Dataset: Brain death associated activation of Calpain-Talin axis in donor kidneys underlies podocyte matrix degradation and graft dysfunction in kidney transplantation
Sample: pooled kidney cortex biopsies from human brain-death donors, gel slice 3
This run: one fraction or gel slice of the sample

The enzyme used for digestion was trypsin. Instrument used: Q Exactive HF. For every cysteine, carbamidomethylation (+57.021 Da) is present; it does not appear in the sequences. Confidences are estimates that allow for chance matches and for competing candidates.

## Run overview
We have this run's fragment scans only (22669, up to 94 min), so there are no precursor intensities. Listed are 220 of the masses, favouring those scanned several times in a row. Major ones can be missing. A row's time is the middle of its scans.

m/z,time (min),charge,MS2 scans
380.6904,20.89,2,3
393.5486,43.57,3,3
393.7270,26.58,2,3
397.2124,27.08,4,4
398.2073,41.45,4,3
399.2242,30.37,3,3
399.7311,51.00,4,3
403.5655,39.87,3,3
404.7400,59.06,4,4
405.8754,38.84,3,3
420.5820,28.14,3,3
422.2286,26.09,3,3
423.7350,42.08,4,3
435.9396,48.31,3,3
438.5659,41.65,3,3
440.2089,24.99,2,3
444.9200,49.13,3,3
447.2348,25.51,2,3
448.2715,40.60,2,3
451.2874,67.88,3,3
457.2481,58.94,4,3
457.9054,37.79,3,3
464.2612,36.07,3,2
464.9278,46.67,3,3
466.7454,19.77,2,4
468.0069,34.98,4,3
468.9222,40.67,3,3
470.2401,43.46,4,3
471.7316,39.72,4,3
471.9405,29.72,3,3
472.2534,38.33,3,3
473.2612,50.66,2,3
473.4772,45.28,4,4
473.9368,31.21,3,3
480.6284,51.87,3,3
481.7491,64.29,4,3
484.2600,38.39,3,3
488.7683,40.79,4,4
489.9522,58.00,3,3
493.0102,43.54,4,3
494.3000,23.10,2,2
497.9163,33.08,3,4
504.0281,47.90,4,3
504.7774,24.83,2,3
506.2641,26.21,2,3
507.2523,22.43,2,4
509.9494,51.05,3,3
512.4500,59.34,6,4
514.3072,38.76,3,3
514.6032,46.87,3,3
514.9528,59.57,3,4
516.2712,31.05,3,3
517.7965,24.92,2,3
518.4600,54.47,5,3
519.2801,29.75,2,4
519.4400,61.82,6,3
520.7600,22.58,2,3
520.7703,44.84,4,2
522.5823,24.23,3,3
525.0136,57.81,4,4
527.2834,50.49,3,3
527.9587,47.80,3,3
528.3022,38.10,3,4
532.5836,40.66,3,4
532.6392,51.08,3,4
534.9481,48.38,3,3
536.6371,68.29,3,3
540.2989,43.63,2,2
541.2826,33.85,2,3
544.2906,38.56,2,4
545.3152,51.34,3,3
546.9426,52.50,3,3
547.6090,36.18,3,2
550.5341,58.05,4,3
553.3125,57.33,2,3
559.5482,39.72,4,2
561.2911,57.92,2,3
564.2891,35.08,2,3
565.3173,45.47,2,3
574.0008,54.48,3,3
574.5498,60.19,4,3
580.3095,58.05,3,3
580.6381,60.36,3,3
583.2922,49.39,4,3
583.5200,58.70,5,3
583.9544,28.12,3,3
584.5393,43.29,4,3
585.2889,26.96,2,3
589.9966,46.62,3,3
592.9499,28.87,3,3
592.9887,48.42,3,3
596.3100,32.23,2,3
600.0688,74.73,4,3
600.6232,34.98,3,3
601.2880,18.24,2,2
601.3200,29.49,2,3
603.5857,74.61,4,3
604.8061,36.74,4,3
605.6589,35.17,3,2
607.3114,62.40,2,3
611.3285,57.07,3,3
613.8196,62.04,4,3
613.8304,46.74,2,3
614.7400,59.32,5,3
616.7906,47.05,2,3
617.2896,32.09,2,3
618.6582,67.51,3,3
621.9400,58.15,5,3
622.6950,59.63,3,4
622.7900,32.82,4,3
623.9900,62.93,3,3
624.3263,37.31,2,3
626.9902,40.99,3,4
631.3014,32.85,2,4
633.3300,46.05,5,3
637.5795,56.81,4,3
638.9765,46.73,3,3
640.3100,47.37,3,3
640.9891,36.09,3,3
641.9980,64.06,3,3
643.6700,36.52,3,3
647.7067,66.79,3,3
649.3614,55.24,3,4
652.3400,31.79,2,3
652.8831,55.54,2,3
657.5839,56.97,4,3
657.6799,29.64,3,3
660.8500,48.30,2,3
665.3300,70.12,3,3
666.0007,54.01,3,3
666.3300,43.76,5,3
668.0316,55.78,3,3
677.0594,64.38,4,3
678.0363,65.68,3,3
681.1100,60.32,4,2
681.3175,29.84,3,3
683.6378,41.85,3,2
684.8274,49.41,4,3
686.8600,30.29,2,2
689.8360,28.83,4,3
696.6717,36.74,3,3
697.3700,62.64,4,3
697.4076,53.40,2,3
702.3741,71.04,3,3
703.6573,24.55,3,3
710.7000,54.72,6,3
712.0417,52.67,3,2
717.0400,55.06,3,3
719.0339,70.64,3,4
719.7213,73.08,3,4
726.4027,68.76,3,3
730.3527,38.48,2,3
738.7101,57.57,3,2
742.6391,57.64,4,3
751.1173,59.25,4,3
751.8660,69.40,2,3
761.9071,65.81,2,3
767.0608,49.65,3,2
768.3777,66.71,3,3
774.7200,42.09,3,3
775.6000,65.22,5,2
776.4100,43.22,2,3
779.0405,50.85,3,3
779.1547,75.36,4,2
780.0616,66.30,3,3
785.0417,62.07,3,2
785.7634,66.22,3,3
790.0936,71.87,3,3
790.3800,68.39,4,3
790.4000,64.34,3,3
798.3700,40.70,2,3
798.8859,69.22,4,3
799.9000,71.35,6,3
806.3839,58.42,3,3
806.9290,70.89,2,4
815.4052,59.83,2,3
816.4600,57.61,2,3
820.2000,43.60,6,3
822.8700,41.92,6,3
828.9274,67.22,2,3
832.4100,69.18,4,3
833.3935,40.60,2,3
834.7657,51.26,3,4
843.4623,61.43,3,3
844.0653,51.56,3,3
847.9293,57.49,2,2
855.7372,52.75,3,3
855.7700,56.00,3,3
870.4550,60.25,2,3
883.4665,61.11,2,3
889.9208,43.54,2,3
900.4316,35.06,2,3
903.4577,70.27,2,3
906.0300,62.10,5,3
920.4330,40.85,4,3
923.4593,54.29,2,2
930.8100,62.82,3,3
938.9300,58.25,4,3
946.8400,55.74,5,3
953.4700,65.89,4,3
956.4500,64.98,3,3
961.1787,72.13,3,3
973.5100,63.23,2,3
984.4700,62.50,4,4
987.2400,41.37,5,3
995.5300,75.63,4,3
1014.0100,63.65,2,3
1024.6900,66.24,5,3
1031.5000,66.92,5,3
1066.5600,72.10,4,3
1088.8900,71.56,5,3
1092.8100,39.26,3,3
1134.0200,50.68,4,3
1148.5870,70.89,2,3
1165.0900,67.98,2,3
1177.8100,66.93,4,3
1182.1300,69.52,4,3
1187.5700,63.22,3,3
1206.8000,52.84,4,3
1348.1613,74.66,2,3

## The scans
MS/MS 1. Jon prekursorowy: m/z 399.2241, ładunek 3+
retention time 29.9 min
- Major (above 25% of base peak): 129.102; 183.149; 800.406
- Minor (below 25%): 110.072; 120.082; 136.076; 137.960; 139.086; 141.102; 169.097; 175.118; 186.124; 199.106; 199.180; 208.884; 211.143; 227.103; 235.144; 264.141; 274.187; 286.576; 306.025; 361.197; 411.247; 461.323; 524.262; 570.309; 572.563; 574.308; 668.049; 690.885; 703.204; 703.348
Interpreted peaks: 175.118: y1 +R | 274.187: y2 +V | 411.247: y3 +H | 574.308: y4 +Y | 703.348: y5 +E | 800.406: y6 +P | 186.124: b2 +GK | 169.097: b2-NH3 | 183.149: int PL-CO | 199.106: int PE-CO | 211.143: int PL | 227.103: int PE | 110.072: immonium H | 136.076: immonium Y
Potential peptides:
- GKPLPEYHVR (prob. 0.99)

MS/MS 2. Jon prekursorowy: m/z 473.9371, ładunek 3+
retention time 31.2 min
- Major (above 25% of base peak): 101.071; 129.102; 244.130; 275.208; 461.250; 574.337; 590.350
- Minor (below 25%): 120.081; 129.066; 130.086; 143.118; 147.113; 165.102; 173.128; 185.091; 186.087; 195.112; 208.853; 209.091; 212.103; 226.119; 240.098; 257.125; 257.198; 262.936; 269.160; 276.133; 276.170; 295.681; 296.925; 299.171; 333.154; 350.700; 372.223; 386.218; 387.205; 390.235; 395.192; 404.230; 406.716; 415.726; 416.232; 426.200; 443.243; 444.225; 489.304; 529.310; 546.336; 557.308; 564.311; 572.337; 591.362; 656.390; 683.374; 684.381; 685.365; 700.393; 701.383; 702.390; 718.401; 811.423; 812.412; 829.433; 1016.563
Interpreted peaks: 147.113: y1 +K | 275.208: y2 +K | 390.235: y3 +D | 489.304: y4 +V | 590.350: y5 +T | 295.681: y5²⁺ | 718.401: y6 +Q | 1016.563: y9 +GLQ | 276.170: b2 +KF | 404.230: b3 +Q | 461.250: b4 +G | 574.337: b5 +L | 702.390: b6 +Q | 415.726: b7²⁺ +Q | 129.102: y1-H2O | 130.086: y1-NH3 | 257.198: y2-H2O | 372.223: y3-H2O | 572.337: y5-H2O | 700.393: y6-H2O | 701.383: y6-NH3 | 350.700: y6-H2O²⁺ | 829.433: y7-NH3 | 564.311: y10-NH3²⁺ | 386.218: b3-H2O | 387.205: b3-NH3 | 443.243: b4-H2O | 444.225: b4-NH3 | 557.308: b5-NH3 | 684.381: b6-H2O | 685.365: b6-NH3 | 546.336: a5 | 186.087: int QG | 244.130: int DK | 257.125: int QQ | 276.133: int FQ | 299.171: int QGL | 333.154: int FQG | 101.071: immonium Q | 120.081: immonium F
Potential peptides:
- KFQGLQQTVDKK (prob. 0.99)

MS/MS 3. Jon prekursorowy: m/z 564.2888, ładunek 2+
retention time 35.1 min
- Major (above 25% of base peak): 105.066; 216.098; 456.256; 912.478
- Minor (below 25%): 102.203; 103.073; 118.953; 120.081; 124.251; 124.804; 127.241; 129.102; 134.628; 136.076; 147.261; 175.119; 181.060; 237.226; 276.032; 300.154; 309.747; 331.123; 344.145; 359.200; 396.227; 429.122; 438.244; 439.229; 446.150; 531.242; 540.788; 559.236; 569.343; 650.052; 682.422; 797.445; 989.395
Interpreted peaks: 175.119: y1 +R | 359.200: y3 +PS | 456.256: y4 +P | 569.343: y5 +I | 682.422: y6 +I | 797.445: y7 +D | 912.478: y8 +D | 216.098: b2 +SQ | 331.123: b3 +D | 446.150: b4 +D | 559.236: b5 +I | 438.244: y4-H2O | 439.229: y4-NH3 | 429.122: b4-NH3 | 531.242: a5 | 344.145: int DDI
Potential peptides:
- SQDDIIPPSR (prob. 0.99)

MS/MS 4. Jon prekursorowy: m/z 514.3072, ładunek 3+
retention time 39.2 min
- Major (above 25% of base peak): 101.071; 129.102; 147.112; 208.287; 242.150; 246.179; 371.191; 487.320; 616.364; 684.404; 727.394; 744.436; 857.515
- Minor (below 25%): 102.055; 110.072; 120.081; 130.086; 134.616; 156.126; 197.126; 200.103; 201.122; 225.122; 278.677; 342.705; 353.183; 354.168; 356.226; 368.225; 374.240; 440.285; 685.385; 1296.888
Interpreted peaks: 147.112: y1 +K | 246.179: y2 +V | 374.240: y3 +Q | 487.320: y4 +L | 616.364: y5 +E | 744.436: y6 +Q | 857.515: y7 +L | 129.102: b2²⁺ +KK | 278.677: b5²⁺ +VEA | 684.404: b6 +Q | 342.705: b6²⁺ | 130.086: y1-NH3 | 356.226: y3-H2O | 727.394: y6-NH3 | 200.103: int AQ | 242.150: int QL | 353.183: int LQE-H2O | 371.191: int LQE | 101.071: immonium Q | 102.055: immonium E
Potential peptides:
- KKVEAQLQELQVK (prob. 0.99)

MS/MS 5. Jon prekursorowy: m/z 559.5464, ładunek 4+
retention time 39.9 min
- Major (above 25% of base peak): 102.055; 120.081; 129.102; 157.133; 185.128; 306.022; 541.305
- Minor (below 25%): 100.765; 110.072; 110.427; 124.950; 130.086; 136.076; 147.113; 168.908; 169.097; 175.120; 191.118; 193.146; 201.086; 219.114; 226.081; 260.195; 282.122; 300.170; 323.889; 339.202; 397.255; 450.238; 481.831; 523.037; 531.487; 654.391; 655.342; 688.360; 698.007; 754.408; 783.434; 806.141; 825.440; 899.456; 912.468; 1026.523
Interpreted peaks: 147.113: y1 +K | 260.195: y2 +I | 397.255: y3 +H | 541.305: y5 +GS | 654.391: y6 +I | 783.434: y7 +E | 912.468: y8 +E | 1026.523: y9 +N | 655.342: y19³⁺ | 185.128: b2 +LA | 129.102: y1-H2O | 130.086: y1-NH3 | 157.133: a2 | 339.202: int PAAV | 102.055: immonium E | 110.072: immonium H
Potential peptides:
- LASEAKPAAVAAENEEIGSHIK (prob. 0.90)

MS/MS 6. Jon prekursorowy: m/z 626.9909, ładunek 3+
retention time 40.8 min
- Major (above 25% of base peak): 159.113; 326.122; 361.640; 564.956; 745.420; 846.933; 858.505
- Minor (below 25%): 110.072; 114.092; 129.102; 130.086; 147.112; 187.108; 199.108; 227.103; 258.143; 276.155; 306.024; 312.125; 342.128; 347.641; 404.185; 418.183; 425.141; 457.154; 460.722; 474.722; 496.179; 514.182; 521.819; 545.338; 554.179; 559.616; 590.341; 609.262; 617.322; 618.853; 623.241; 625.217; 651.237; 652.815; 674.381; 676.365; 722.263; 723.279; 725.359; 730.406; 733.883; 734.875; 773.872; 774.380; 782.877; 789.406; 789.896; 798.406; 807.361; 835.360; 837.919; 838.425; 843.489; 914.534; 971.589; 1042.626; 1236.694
Interpreted peaks: 147.112: y1 +K | 276.155: y2 +E | 545.338: y4 +RI | 674.381: y5 +E | 745.420: y6 +A | 858.505: y7 +L | 971.589: y8 +L | 1042.626: y9 +A | 521.819: y9²⁺ | 590.341: y10²⁺ +H | 1236.694: y11 +G | 618.853: y11²⁺ | 676.365: y12²⁺ +D | 733.883: y13²⁺ +D | 798.406: y14²⁺ +E | 846.933: y15²⁺ +P | 564.956: y15³⁺ | 187.108: b2 +SV | 129.102: y1-H2O | 130.086: y1-NH3 | 258.143: y2-H2O | 725.359: y13-NH3²⁺ | 789.406: y14-H2O²⁺ | 789.896: y14-NH3²⁺ | 837.919: y15-H2O²⁺ | 838.425: y15-NH3²⁺ | 159.113: a2 | 199.108: int PE-CO | 227.103: int PE | 342.128: int PED | 425.141: int DDGH | 457.154: int PEDD | 651.237: int PEDDGH | 110.072: immonium H
Potential peptides:
- SVPEDDGHALLAERIEK (prob. 0.99)

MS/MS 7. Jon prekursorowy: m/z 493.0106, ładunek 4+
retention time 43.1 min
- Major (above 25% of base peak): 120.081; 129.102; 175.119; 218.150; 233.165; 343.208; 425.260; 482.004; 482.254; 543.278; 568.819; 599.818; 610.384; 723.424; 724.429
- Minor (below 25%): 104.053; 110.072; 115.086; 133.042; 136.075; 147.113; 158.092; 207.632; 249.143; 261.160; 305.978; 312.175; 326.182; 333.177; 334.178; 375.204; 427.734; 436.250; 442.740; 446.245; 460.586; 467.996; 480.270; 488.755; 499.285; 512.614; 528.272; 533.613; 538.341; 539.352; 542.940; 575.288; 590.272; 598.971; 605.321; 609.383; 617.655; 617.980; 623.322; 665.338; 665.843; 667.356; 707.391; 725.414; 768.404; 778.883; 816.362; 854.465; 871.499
Interpreted peaks: 175.119: y1 +R | 343.208: y3 +PA | 590.272: y5 +SC | 816.362: y7 +PE | 543.278: y9²⁺ +LR | 599.818: y10²⁺ +L | 665.338: y11²⁺ +M | 623.322: y15³⁺ | 207.632: b3²⁺ +TRR | 442.740: b7²⁺ | 499.285: b8²⁺ +L | 460.586: b11³⁺ +RPE | 542.940: b13³⁺ +SC | 575.288: b14³⁺ +P | 598.971: b15³⁺ +A | 158.092: y1-NH3 | 326.182: y3-NH3 | 568.819: b9-NH3²⁺ | 488.755: prec-NH3⁴⁺ | 104.053: immonium M | 133.042: immonium C(cam)
Potential peptides:
- TRRPEMLLRPESCPAR (prob. 0.99)

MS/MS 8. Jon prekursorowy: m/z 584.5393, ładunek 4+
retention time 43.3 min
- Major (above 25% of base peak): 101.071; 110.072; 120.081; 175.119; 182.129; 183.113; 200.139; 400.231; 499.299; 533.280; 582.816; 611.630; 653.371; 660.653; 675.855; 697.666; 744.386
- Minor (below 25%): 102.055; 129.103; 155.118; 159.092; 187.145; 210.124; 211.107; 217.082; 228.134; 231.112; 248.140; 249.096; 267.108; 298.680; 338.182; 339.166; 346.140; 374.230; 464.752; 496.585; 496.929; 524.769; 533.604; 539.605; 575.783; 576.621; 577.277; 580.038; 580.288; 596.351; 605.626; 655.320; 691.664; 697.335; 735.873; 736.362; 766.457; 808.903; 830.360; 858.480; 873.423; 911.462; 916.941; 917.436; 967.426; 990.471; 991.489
Interpreted peaks: 175.119: y1 +R | 499.299: y4 +PVQ | 400.231: y7²⁺ +SGR | 464.752: y8²⁺ +E | 533.280: y9²⁺ +H | 582.816: y10²⁺ +V | 675.855: y11²⁺ +W | 744.386: y12²⁺ +H | 496.585: y12³⁺ | 808.903: y13²⁺ +E | 539.605: y13³⁺ | 873.423: y14²⁺ +E | 916.941: y15²⁺ +S | 611.630: y15³⁺ | 990.471: y16²⁺ +F | 660.653: y16³⁺ | 736.362: y18³⁺ +VQ | 228.134: b2 +QV | 911.462: y8-NH3 | 524.769: y9-NH3²⁺ | 735.873: y12-NH3²⁺ | 210.124: b2-H2O | 211.107: b2-NH3 | 338.182: b3-H2O | 339.166: b3-NH3 | 830.360: b7-H2O | 967.426: b8-H2O | 101.071: a1 | 200.139: a2 | 580.038: prec-H2O⁴⁺ | 580.288: prec-NH3⁴⁺ | 217.082: int SE | 249.096: int EH-H2O | 267.108: int EH | 102.055: immonium E | 110.072: immonium H | 120.081: immonium F | 159.092: immonium W | 917.436: y15²⁺+i
Potential peptides:
- QVQFSEEHWVHESGRPVQR (prob. 0.99)

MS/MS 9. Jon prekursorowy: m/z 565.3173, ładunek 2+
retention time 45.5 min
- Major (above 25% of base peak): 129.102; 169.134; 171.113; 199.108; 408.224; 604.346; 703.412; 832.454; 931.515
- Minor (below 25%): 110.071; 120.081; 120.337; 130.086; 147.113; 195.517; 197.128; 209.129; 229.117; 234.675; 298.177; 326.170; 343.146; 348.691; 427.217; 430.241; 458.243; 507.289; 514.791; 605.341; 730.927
Interpreted peaks: 147.113: y1 +K | 408.224: y4 +GGF | 507.289: y5 +V | 604.346: y6 +P | 703.412: y7 +V | 832.454: y8 +E | 931.515: y9 +V | 514.791: y10²⁺ +P | 199.108: b2 +TP | 298.177: b3 +V | 427.217: b4 +E | 129.102: y1-H2O | 130.086: y1-NH3 | 171.113: a2 | 169.134: int PV-CO | 197.128: int PV | 229.117: int VE | 326.170: int PVE | 120.081: immonium F
Potential peptides:
- TPVEVPVGGFK (prob. 0.99)

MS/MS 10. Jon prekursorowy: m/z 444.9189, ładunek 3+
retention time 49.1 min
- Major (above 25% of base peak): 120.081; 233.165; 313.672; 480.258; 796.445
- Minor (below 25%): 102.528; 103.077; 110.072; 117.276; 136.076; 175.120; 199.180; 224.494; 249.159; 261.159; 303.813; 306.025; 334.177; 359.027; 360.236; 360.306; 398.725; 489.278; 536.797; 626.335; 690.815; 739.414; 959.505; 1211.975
Interpreted peaks: 175.120: y1 +R | 360.236: y3 +GK | 489.278: y4 +E | 626.335: y5 +H | 313.672: y5²⁺ | 739.414: y6 +L | 796.445: y7 +G | 398.725: y7²⁺ | 959.505: y8 +Y | 480.258: y8²⁺ | 536.797: y9²⁺ +L | 261.159: b2 +FL | 233.165: a2 | 334.177: int LYG | 110.072: immonium H | 120.081: immonium F | 136.076: immonium Y
Potential peptides:
- FLLYGLHEGKR (prob. 0.99)

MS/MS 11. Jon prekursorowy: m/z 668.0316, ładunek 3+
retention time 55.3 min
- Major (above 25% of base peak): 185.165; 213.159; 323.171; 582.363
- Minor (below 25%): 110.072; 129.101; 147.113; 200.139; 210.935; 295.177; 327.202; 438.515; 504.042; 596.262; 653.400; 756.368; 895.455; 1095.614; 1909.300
Interpreted peaks: 147.113: y1 +K | 582.363: y6 | 653.400: y7 +A | 1095.614: y11 | 895.455: y17²⁺ | 213.159: b2 +VI | 327.202: b3 +N | 129.101: y1-H2O | 185.165: a2 | 323.171: int APGP | 110.072: immonium H
Potential peptides:
- VINICAHVLDDVAPGPAIK (prob. 0.90)

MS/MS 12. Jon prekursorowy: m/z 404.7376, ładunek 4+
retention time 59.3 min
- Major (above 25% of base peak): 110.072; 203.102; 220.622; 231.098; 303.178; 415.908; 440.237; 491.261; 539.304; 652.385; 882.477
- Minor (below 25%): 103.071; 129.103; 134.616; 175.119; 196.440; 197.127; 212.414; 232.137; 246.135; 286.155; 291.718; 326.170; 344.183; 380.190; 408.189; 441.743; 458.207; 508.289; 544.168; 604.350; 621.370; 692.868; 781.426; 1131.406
Interpreted peaks: 175.119: y1 +R | 303.178: y2 +Q | 440.237: y3 +H | 220.622: y3²⁺ | 539.304: y4 +V | 652.385: y5 +L | 781.426: y6 +E | 882.477: y7 +T | 441.743: y7²⁺ | 415.908: y10³⁺ +HLI | 508.289: b4 | 621.370: b5 +L | 286.155: y2-NH3 | 491.261: b4-NH3 | 246.135: b4-NH3²⁺ | 604.350: b5-NH3 | 203.102: int TE-CO | 231.098: int TE | 326.170: int ITE-H2O | 344.183: int ITE | 380.190: int LEH | 110.072: immonium H
Potential peptides:
- KLEHLITELVHQR (prob. 0.99)

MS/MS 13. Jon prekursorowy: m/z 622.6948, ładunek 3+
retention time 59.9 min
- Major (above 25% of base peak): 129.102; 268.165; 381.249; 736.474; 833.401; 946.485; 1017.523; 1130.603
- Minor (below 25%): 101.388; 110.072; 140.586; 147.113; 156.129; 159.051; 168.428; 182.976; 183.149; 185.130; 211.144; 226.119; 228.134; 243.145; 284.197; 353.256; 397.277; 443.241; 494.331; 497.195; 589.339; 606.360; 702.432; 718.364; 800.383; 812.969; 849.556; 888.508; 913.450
Interpreted peaks: 147.113: y1 +K | 833.401: y7 | 946.485: y8 +L | 1017.523: y9 +A | 1130.603: y10 +I | 243.145: b2 +KN | 736.474: b7 | 849.556: b8 +I | 129.102: y1-H2O | 226.119: b2-NH3 | 606.360: b6-NH3 | 183.149: int PL-CO | 185.130: int IA | 211.144: int PL | 268.165: int PLG | 284.197: int LGL | 381.249: int PLGL | 494.331: int PLGLI
Potential peptides:
- KNPLGLIIALDENKEAK (prob. 0.99)

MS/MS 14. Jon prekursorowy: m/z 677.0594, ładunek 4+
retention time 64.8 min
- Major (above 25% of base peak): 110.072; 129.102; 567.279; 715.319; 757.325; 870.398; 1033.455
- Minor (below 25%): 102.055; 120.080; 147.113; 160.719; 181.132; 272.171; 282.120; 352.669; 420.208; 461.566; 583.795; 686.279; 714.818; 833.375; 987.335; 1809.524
Interpreted peaks: 147.113: y1 +K | 420.208: y4 +GSE | 567.279: y5 +F | 352.669: y6²⁺ +H | 833.375: y7 +E | 1033.455: y9 +AE | 282.120: b3 +SGH | 686.279: b6 +FEQ | 757.325: b7 +A | 870.398: b8 +I | 714.818: b13²⁺ | 129.102: y1-H2O | 102.055: immonium E | 110.072: immonium H | 120.080: immonium F | 715.319: b13²⁺+i
Potential peptides:
- SGHFEQAIKEGEDMIAEEHFGSEK (prob. 0.90)

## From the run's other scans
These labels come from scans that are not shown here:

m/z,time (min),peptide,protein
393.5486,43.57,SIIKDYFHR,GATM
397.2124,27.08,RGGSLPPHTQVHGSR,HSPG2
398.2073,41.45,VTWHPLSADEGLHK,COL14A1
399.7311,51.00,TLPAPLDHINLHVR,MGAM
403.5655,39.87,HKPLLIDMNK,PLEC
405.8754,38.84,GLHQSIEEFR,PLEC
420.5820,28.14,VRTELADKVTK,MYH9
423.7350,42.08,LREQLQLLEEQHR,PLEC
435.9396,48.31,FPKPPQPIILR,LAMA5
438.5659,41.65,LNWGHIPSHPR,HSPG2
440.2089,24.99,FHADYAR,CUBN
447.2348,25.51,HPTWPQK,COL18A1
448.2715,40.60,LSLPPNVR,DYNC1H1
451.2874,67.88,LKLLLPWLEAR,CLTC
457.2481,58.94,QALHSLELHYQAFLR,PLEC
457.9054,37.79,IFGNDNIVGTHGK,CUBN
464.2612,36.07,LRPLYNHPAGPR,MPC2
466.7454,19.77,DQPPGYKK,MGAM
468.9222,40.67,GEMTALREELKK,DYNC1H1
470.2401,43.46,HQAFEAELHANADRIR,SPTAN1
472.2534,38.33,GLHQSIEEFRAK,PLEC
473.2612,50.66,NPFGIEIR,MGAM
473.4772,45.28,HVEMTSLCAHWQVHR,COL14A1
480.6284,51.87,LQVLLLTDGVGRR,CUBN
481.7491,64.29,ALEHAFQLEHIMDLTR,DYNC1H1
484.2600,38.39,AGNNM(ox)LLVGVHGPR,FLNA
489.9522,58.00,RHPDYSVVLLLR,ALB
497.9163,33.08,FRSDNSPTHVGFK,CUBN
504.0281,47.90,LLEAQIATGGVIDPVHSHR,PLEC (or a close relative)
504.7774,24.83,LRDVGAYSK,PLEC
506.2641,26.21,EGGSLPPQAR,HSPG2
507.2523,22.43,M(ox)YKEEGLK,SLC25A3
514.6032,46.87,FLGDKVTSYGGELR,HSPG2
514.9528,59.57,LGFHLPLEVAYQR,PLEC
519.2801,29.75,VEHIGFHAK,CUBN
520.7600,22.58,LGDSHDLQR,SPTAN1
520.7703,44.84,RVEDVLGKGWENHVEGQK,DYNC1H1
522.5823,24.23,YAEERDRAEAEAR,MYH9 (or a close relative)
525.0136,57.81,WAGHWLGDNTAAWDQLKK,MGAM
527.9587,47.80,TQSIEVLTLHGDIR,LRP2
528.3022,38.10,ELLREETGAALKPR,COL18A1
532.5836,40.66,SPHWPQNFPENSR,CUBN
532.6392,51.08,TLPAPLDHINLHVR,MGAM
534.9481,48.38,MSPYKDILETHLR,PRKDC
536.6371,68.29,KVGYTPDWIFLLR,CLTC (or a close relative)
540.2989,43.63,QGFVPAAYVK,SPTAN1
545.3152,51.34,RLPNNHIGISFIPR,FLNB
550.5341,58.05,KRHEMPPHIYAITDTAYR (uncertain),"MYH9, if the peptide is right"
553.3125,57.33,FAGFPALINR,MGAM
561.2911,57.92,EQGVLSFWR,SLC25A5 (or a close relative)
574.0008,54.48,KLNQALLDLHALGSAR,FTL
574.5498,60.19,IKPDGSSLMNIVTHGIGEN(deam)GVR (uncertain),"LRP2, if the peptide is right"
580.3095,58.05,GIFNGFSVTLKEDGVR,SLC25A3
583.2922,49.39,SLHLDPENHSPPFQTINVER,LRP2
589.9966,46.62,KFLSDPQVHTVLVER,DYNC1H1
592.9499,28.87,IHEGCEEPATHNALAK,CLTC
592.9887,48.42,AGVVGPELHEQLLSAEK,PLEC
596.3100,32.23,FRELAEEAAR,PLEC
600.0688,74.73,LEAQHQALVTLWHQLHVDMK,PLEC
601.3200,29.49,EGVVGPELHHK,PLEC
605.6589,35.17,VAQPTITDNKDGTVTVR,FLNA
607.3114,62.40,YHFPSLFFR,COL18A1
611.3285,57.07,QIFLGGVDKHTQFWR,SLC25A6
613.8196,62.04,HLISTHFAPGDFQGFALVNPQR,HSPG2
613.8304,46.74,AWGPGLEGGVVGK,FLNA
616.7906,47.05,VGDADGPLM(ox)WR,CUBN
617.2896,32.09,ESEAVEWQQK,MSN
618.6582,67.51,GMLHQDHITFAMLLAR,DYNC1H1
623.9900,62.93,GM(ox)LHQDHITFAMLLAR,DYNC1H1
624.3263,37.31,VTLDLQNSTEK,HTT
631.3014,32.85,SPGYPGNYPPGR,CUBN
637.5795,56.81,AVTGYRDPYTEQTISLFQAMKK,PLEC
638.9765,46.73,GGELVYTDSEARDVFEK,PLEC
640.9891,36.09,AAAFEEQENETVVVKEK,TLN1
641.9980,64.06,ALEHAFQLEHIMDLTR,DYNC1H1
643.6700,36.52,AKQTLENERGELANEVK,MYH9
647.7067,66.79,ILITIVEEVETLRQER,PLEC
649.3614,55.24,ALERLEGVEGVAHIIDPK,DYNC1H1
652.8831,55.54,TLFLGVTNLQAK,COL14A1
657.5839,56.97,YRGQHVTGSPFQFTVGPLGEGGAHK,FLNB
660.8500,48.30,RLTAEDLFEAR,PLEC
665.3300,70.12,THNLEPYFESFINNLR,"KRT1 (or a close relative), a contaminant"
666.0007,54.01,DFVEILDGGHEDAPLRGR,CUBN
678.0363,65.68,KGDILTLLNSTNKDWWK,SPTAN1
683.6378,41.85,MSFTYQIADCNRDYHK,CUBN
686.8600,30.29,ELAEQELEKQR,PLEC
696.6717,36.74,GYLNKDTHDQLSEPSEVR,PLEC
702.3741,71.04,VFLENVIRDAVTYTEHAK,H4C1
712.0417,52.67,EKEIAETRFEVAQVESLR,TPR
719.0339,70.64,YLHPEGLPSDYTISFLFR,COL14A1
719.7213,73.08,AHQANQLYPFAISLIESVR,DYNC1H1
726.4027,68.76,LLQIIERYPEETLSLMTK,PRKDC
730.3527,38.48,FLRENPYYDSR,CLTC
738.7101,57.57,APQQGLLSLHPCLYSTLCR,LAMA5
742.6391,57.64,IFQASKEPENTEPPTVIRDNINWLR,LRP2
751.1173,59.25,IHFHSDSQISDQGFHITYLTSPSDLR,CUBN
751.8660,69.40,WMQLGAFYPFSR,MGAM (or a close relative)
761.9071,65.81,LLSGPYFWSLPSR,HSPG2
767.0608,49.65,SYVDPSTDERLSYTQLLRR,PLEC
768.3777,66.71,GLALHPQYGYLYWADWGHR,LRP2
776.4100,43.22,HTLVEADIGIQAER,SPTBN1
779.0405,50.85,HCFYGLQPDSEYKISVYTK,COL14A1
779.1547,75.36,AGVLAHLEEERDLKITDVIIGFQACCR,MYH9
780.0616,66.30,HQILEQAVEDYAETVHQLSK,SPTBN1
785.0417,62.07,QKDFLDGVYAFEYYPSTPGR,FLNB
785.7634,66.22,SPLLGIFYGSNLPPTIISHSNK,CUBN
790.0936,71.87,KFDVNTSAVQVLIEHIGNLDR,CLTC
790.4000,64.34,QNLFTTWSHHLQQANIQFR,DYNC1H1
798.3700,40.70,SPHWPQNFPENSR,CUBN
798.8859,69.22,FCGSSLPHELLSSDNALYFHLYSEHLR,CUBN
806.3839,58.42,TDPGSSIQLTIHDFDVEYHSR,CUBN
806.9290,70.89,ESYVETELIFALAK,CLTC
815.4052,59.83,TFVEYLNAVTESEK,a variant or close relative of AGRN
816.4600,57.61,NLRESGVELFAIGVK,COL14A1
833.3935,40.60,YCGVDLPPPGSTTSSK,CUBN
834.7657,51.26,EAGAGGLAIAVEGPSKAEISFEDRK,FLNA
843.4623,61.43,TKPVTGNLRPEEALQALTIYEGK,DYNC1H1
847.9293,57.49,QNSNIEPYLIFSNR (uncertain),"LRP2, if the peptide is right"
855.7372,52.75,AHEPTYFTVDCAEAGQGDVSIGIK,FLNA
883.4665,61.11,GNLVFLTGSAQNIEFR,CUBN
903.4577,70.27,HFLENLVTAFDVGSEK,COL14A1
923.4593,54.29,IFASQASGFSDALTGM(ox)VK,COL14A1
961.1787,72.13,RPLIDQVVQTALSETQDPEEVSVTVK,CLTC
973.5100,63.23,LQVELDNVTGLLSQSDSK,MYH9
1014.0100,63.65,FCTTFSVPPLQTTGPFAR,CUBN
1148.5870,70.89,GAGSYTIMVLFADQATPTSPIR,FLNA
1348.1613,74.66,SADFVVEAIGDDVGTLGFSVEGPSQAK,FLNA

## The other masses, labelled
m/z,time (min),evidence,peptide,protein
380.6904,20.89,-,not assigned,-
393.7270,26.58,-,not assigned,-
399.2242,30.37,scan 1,GKPLPEYHVR,PRKDC
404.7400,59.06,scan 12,KLEHLITELVHQR,DYNC1H1
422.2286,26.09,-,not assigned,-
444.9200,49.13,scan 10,FLLYGLHEGKR,TNXB (or a close relative)
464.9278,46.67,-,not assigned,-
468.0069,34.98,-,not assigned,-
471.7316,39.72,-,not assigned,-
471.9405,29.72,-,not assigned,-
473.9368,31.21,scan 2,KFQGLQQTVDKK,CUBN
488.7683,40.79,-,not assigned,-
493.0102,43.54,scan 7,TRRPEMLLRPESCPAR,AGRN
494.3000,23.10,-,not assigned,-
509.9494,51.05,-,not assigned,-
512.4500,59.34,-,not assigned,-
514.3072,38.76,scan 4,KKVEAQLQELQVK,MYH9
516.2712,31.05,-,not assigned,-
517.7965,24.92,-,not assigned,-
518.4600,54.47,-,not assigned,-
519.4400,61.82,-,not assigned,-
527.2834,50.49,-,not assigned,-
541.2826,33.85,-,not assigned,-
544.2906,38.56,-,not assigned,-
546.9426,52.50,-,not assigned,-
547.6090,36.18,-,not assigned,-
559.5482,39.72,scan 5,LASEAKPAAVAAENEEIGSHIK,TLN1
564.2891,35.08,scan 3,SQDDIIPPSR,COL14A1
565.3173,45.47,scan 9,TPVEVPVGGFK,PLEC
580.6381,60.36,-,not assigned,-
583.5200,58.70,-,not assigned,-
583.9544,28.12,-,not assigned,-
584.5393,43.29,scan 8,QVQFSEEHWVHESGRPVQR,HSPG2
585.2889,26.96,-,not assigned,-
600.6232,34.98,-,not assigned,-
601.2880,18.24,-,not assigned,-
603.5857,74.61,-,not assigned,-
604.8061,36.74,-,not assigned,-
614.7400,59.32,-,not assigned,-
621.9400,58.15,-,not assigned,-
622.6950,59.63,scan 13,KNPLGLIIALDENKEAK,MGAM
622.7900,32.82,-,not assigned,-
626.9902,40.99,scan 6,SVPEDDGHALLAERIEK,AKAP12
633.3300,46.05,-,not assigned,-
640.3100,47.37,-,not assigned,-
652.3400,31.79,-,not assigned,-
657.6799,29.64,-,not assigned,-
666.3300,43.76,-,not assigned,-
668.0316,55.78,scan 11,VINICAHVLDDVAPGPAIK,HTT
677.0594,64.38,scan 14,SGHFEQAIKEGEDMIAEEHFGSEK,SPTBN1
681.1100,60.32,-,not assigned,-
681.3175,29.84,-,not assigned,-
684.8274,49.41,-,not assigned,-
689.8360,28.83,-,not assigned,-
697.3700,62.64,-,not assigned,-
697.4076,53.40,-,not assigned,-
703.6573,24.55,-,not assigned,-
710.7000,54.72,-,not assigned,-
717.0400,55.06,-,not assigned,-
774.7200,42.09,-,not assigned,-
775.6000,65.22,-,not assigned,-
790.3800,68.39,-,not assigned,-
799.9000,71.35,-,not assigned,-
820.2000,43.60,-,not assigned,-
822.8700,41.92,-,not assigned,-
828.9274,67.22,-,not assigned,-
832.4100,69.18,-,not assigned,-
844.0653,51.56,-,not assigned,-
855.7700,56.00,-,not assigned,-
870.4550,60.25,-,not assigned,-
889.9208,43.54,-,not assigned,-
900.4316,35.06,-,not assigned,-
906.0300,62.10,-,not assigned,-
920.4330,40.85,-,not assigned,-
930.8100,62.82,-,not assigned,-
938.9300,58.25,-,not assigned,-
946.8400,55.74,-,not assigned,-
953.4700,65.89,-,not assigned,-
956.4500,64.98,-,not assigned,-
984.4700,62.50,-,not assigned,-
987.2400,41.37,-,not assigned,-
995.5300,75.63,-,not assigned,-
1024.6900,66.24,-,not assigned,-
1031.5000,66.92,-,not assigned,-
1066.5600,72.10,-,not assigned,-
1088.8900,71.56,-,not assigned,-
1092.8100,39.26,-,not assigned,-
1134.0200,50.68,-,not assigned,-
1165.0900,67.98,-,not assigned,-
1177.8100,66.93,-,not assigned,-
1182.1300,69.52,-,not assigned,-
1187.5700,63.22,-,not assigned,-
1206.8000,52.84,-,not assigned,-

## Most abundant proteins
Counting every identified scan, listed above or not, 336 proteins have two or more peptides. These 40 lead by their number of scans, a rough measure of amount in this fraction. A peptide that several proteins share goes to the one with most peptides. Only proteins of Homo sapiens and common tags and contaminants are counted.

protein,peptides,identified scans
"Plectin (PLEC, Q15149)",397,588
"Cytoplasmic dynein 1 heavy chain 1 (DYNC1H1, Q14204)",234,353
"Cubilin (CUBN, O60494)",102,200
"Basement membrane-specific heparan sulfate proteoglycan core protein (HSPG2, P98160)",112,168
"DNA-dependent protein kinase catalytic subunit (PRKDC, P78527)",133,154
"Neuroblast differentiation-associated protein AHNAK (AHNAK, Q09666)",107,137
"Low-density lipoprotein receptor-related protein 2 (LRP2, P98164)",101,132
"Filamin-B (FLNB, O75369)",95,129
"Collagen alpha-1(XIV) chain (COL14A1, Q05707)",66,129
"Myosin-9 (MYH9, P35579)",87,120
"Filamin-A (FLNA, P21333)",88,117
"Spectrin beta chain, non-erythrocytic 1 (SPTBN1, Q01082)",85,110
"Utrophin (UTRN, P46939)",92,107
"Clathrin heavy chain 1 (CLTC, Q00610)",73,107
"Spectrin alpha chain, non-erythrocytic 1 (SPTAN1, Q13813)",89,106
"Maltase-glucoamylase (MGAM, O43451)",50,96
"Agrin (AGRN, O00468)",59,85
"Collagen alpha-1(XII) chain (COL12A1, Q99715)",78,82
"Laminin subunit alpha-5 (LAMA5, O15230)",67,82
"Lipopolysaccharide-responsive and beige-like anchor protein (LRBA, P50851)",65,82
"A-kinase anchor protein 12 (AKAP12, Q02952)",54,79
"Talin-1 (TLN1, Q9Y490)",69,78
"Collagen alpha-3(VI) chain (COL6A3, P12111)",67,77
"Intermembrane lipid transfer protein VPS13C (VPS13C, Q709C8)",66,73
"Tenascin-X (TNXB, P22105)",58,72
"Apolipoprotein B-100 (APOB, P04114)",62,65
"Nesprin-2 (SYNE2, Q8WXH0)",58,59
"E3 ubiquitin-protein ligase HUWE1 (HUWE1, Q7Z6Z7)",55,59
"NAD(P) transhydrogenase, mitochondrial (NNT, Q13423)",40,53
"Collagen alpha-1(XVIII) chain (COL18A1, P39060)",27,52
"Epiplakin (EPPK1, P58107)",45,48
"Golgin subfamily B member 1 (GOLGB1, Q14789)",43,46
"E3 SUMO-protein ligase RanBP2 (RANBP2, P49792)",40,40
"ADP/ATP translocase 2 (SLC25A5, P05141)",24,40
"Myosin-10 (MYH10, P35580)",38,38
"Desmoplakin (DSP, P15924)",35,35
"Huntingtin (HTT, P42858)",31,33
"Keratin, type II cytoskeletal 1 (KRT1, P04264), a common contaminant",28,33
"Sodium/potassium-transporting ATPase subunit alpha-1 (ATP1A1, P05023)",26,33
"Nucleoprotein TPR (TPR, P12270)",30,32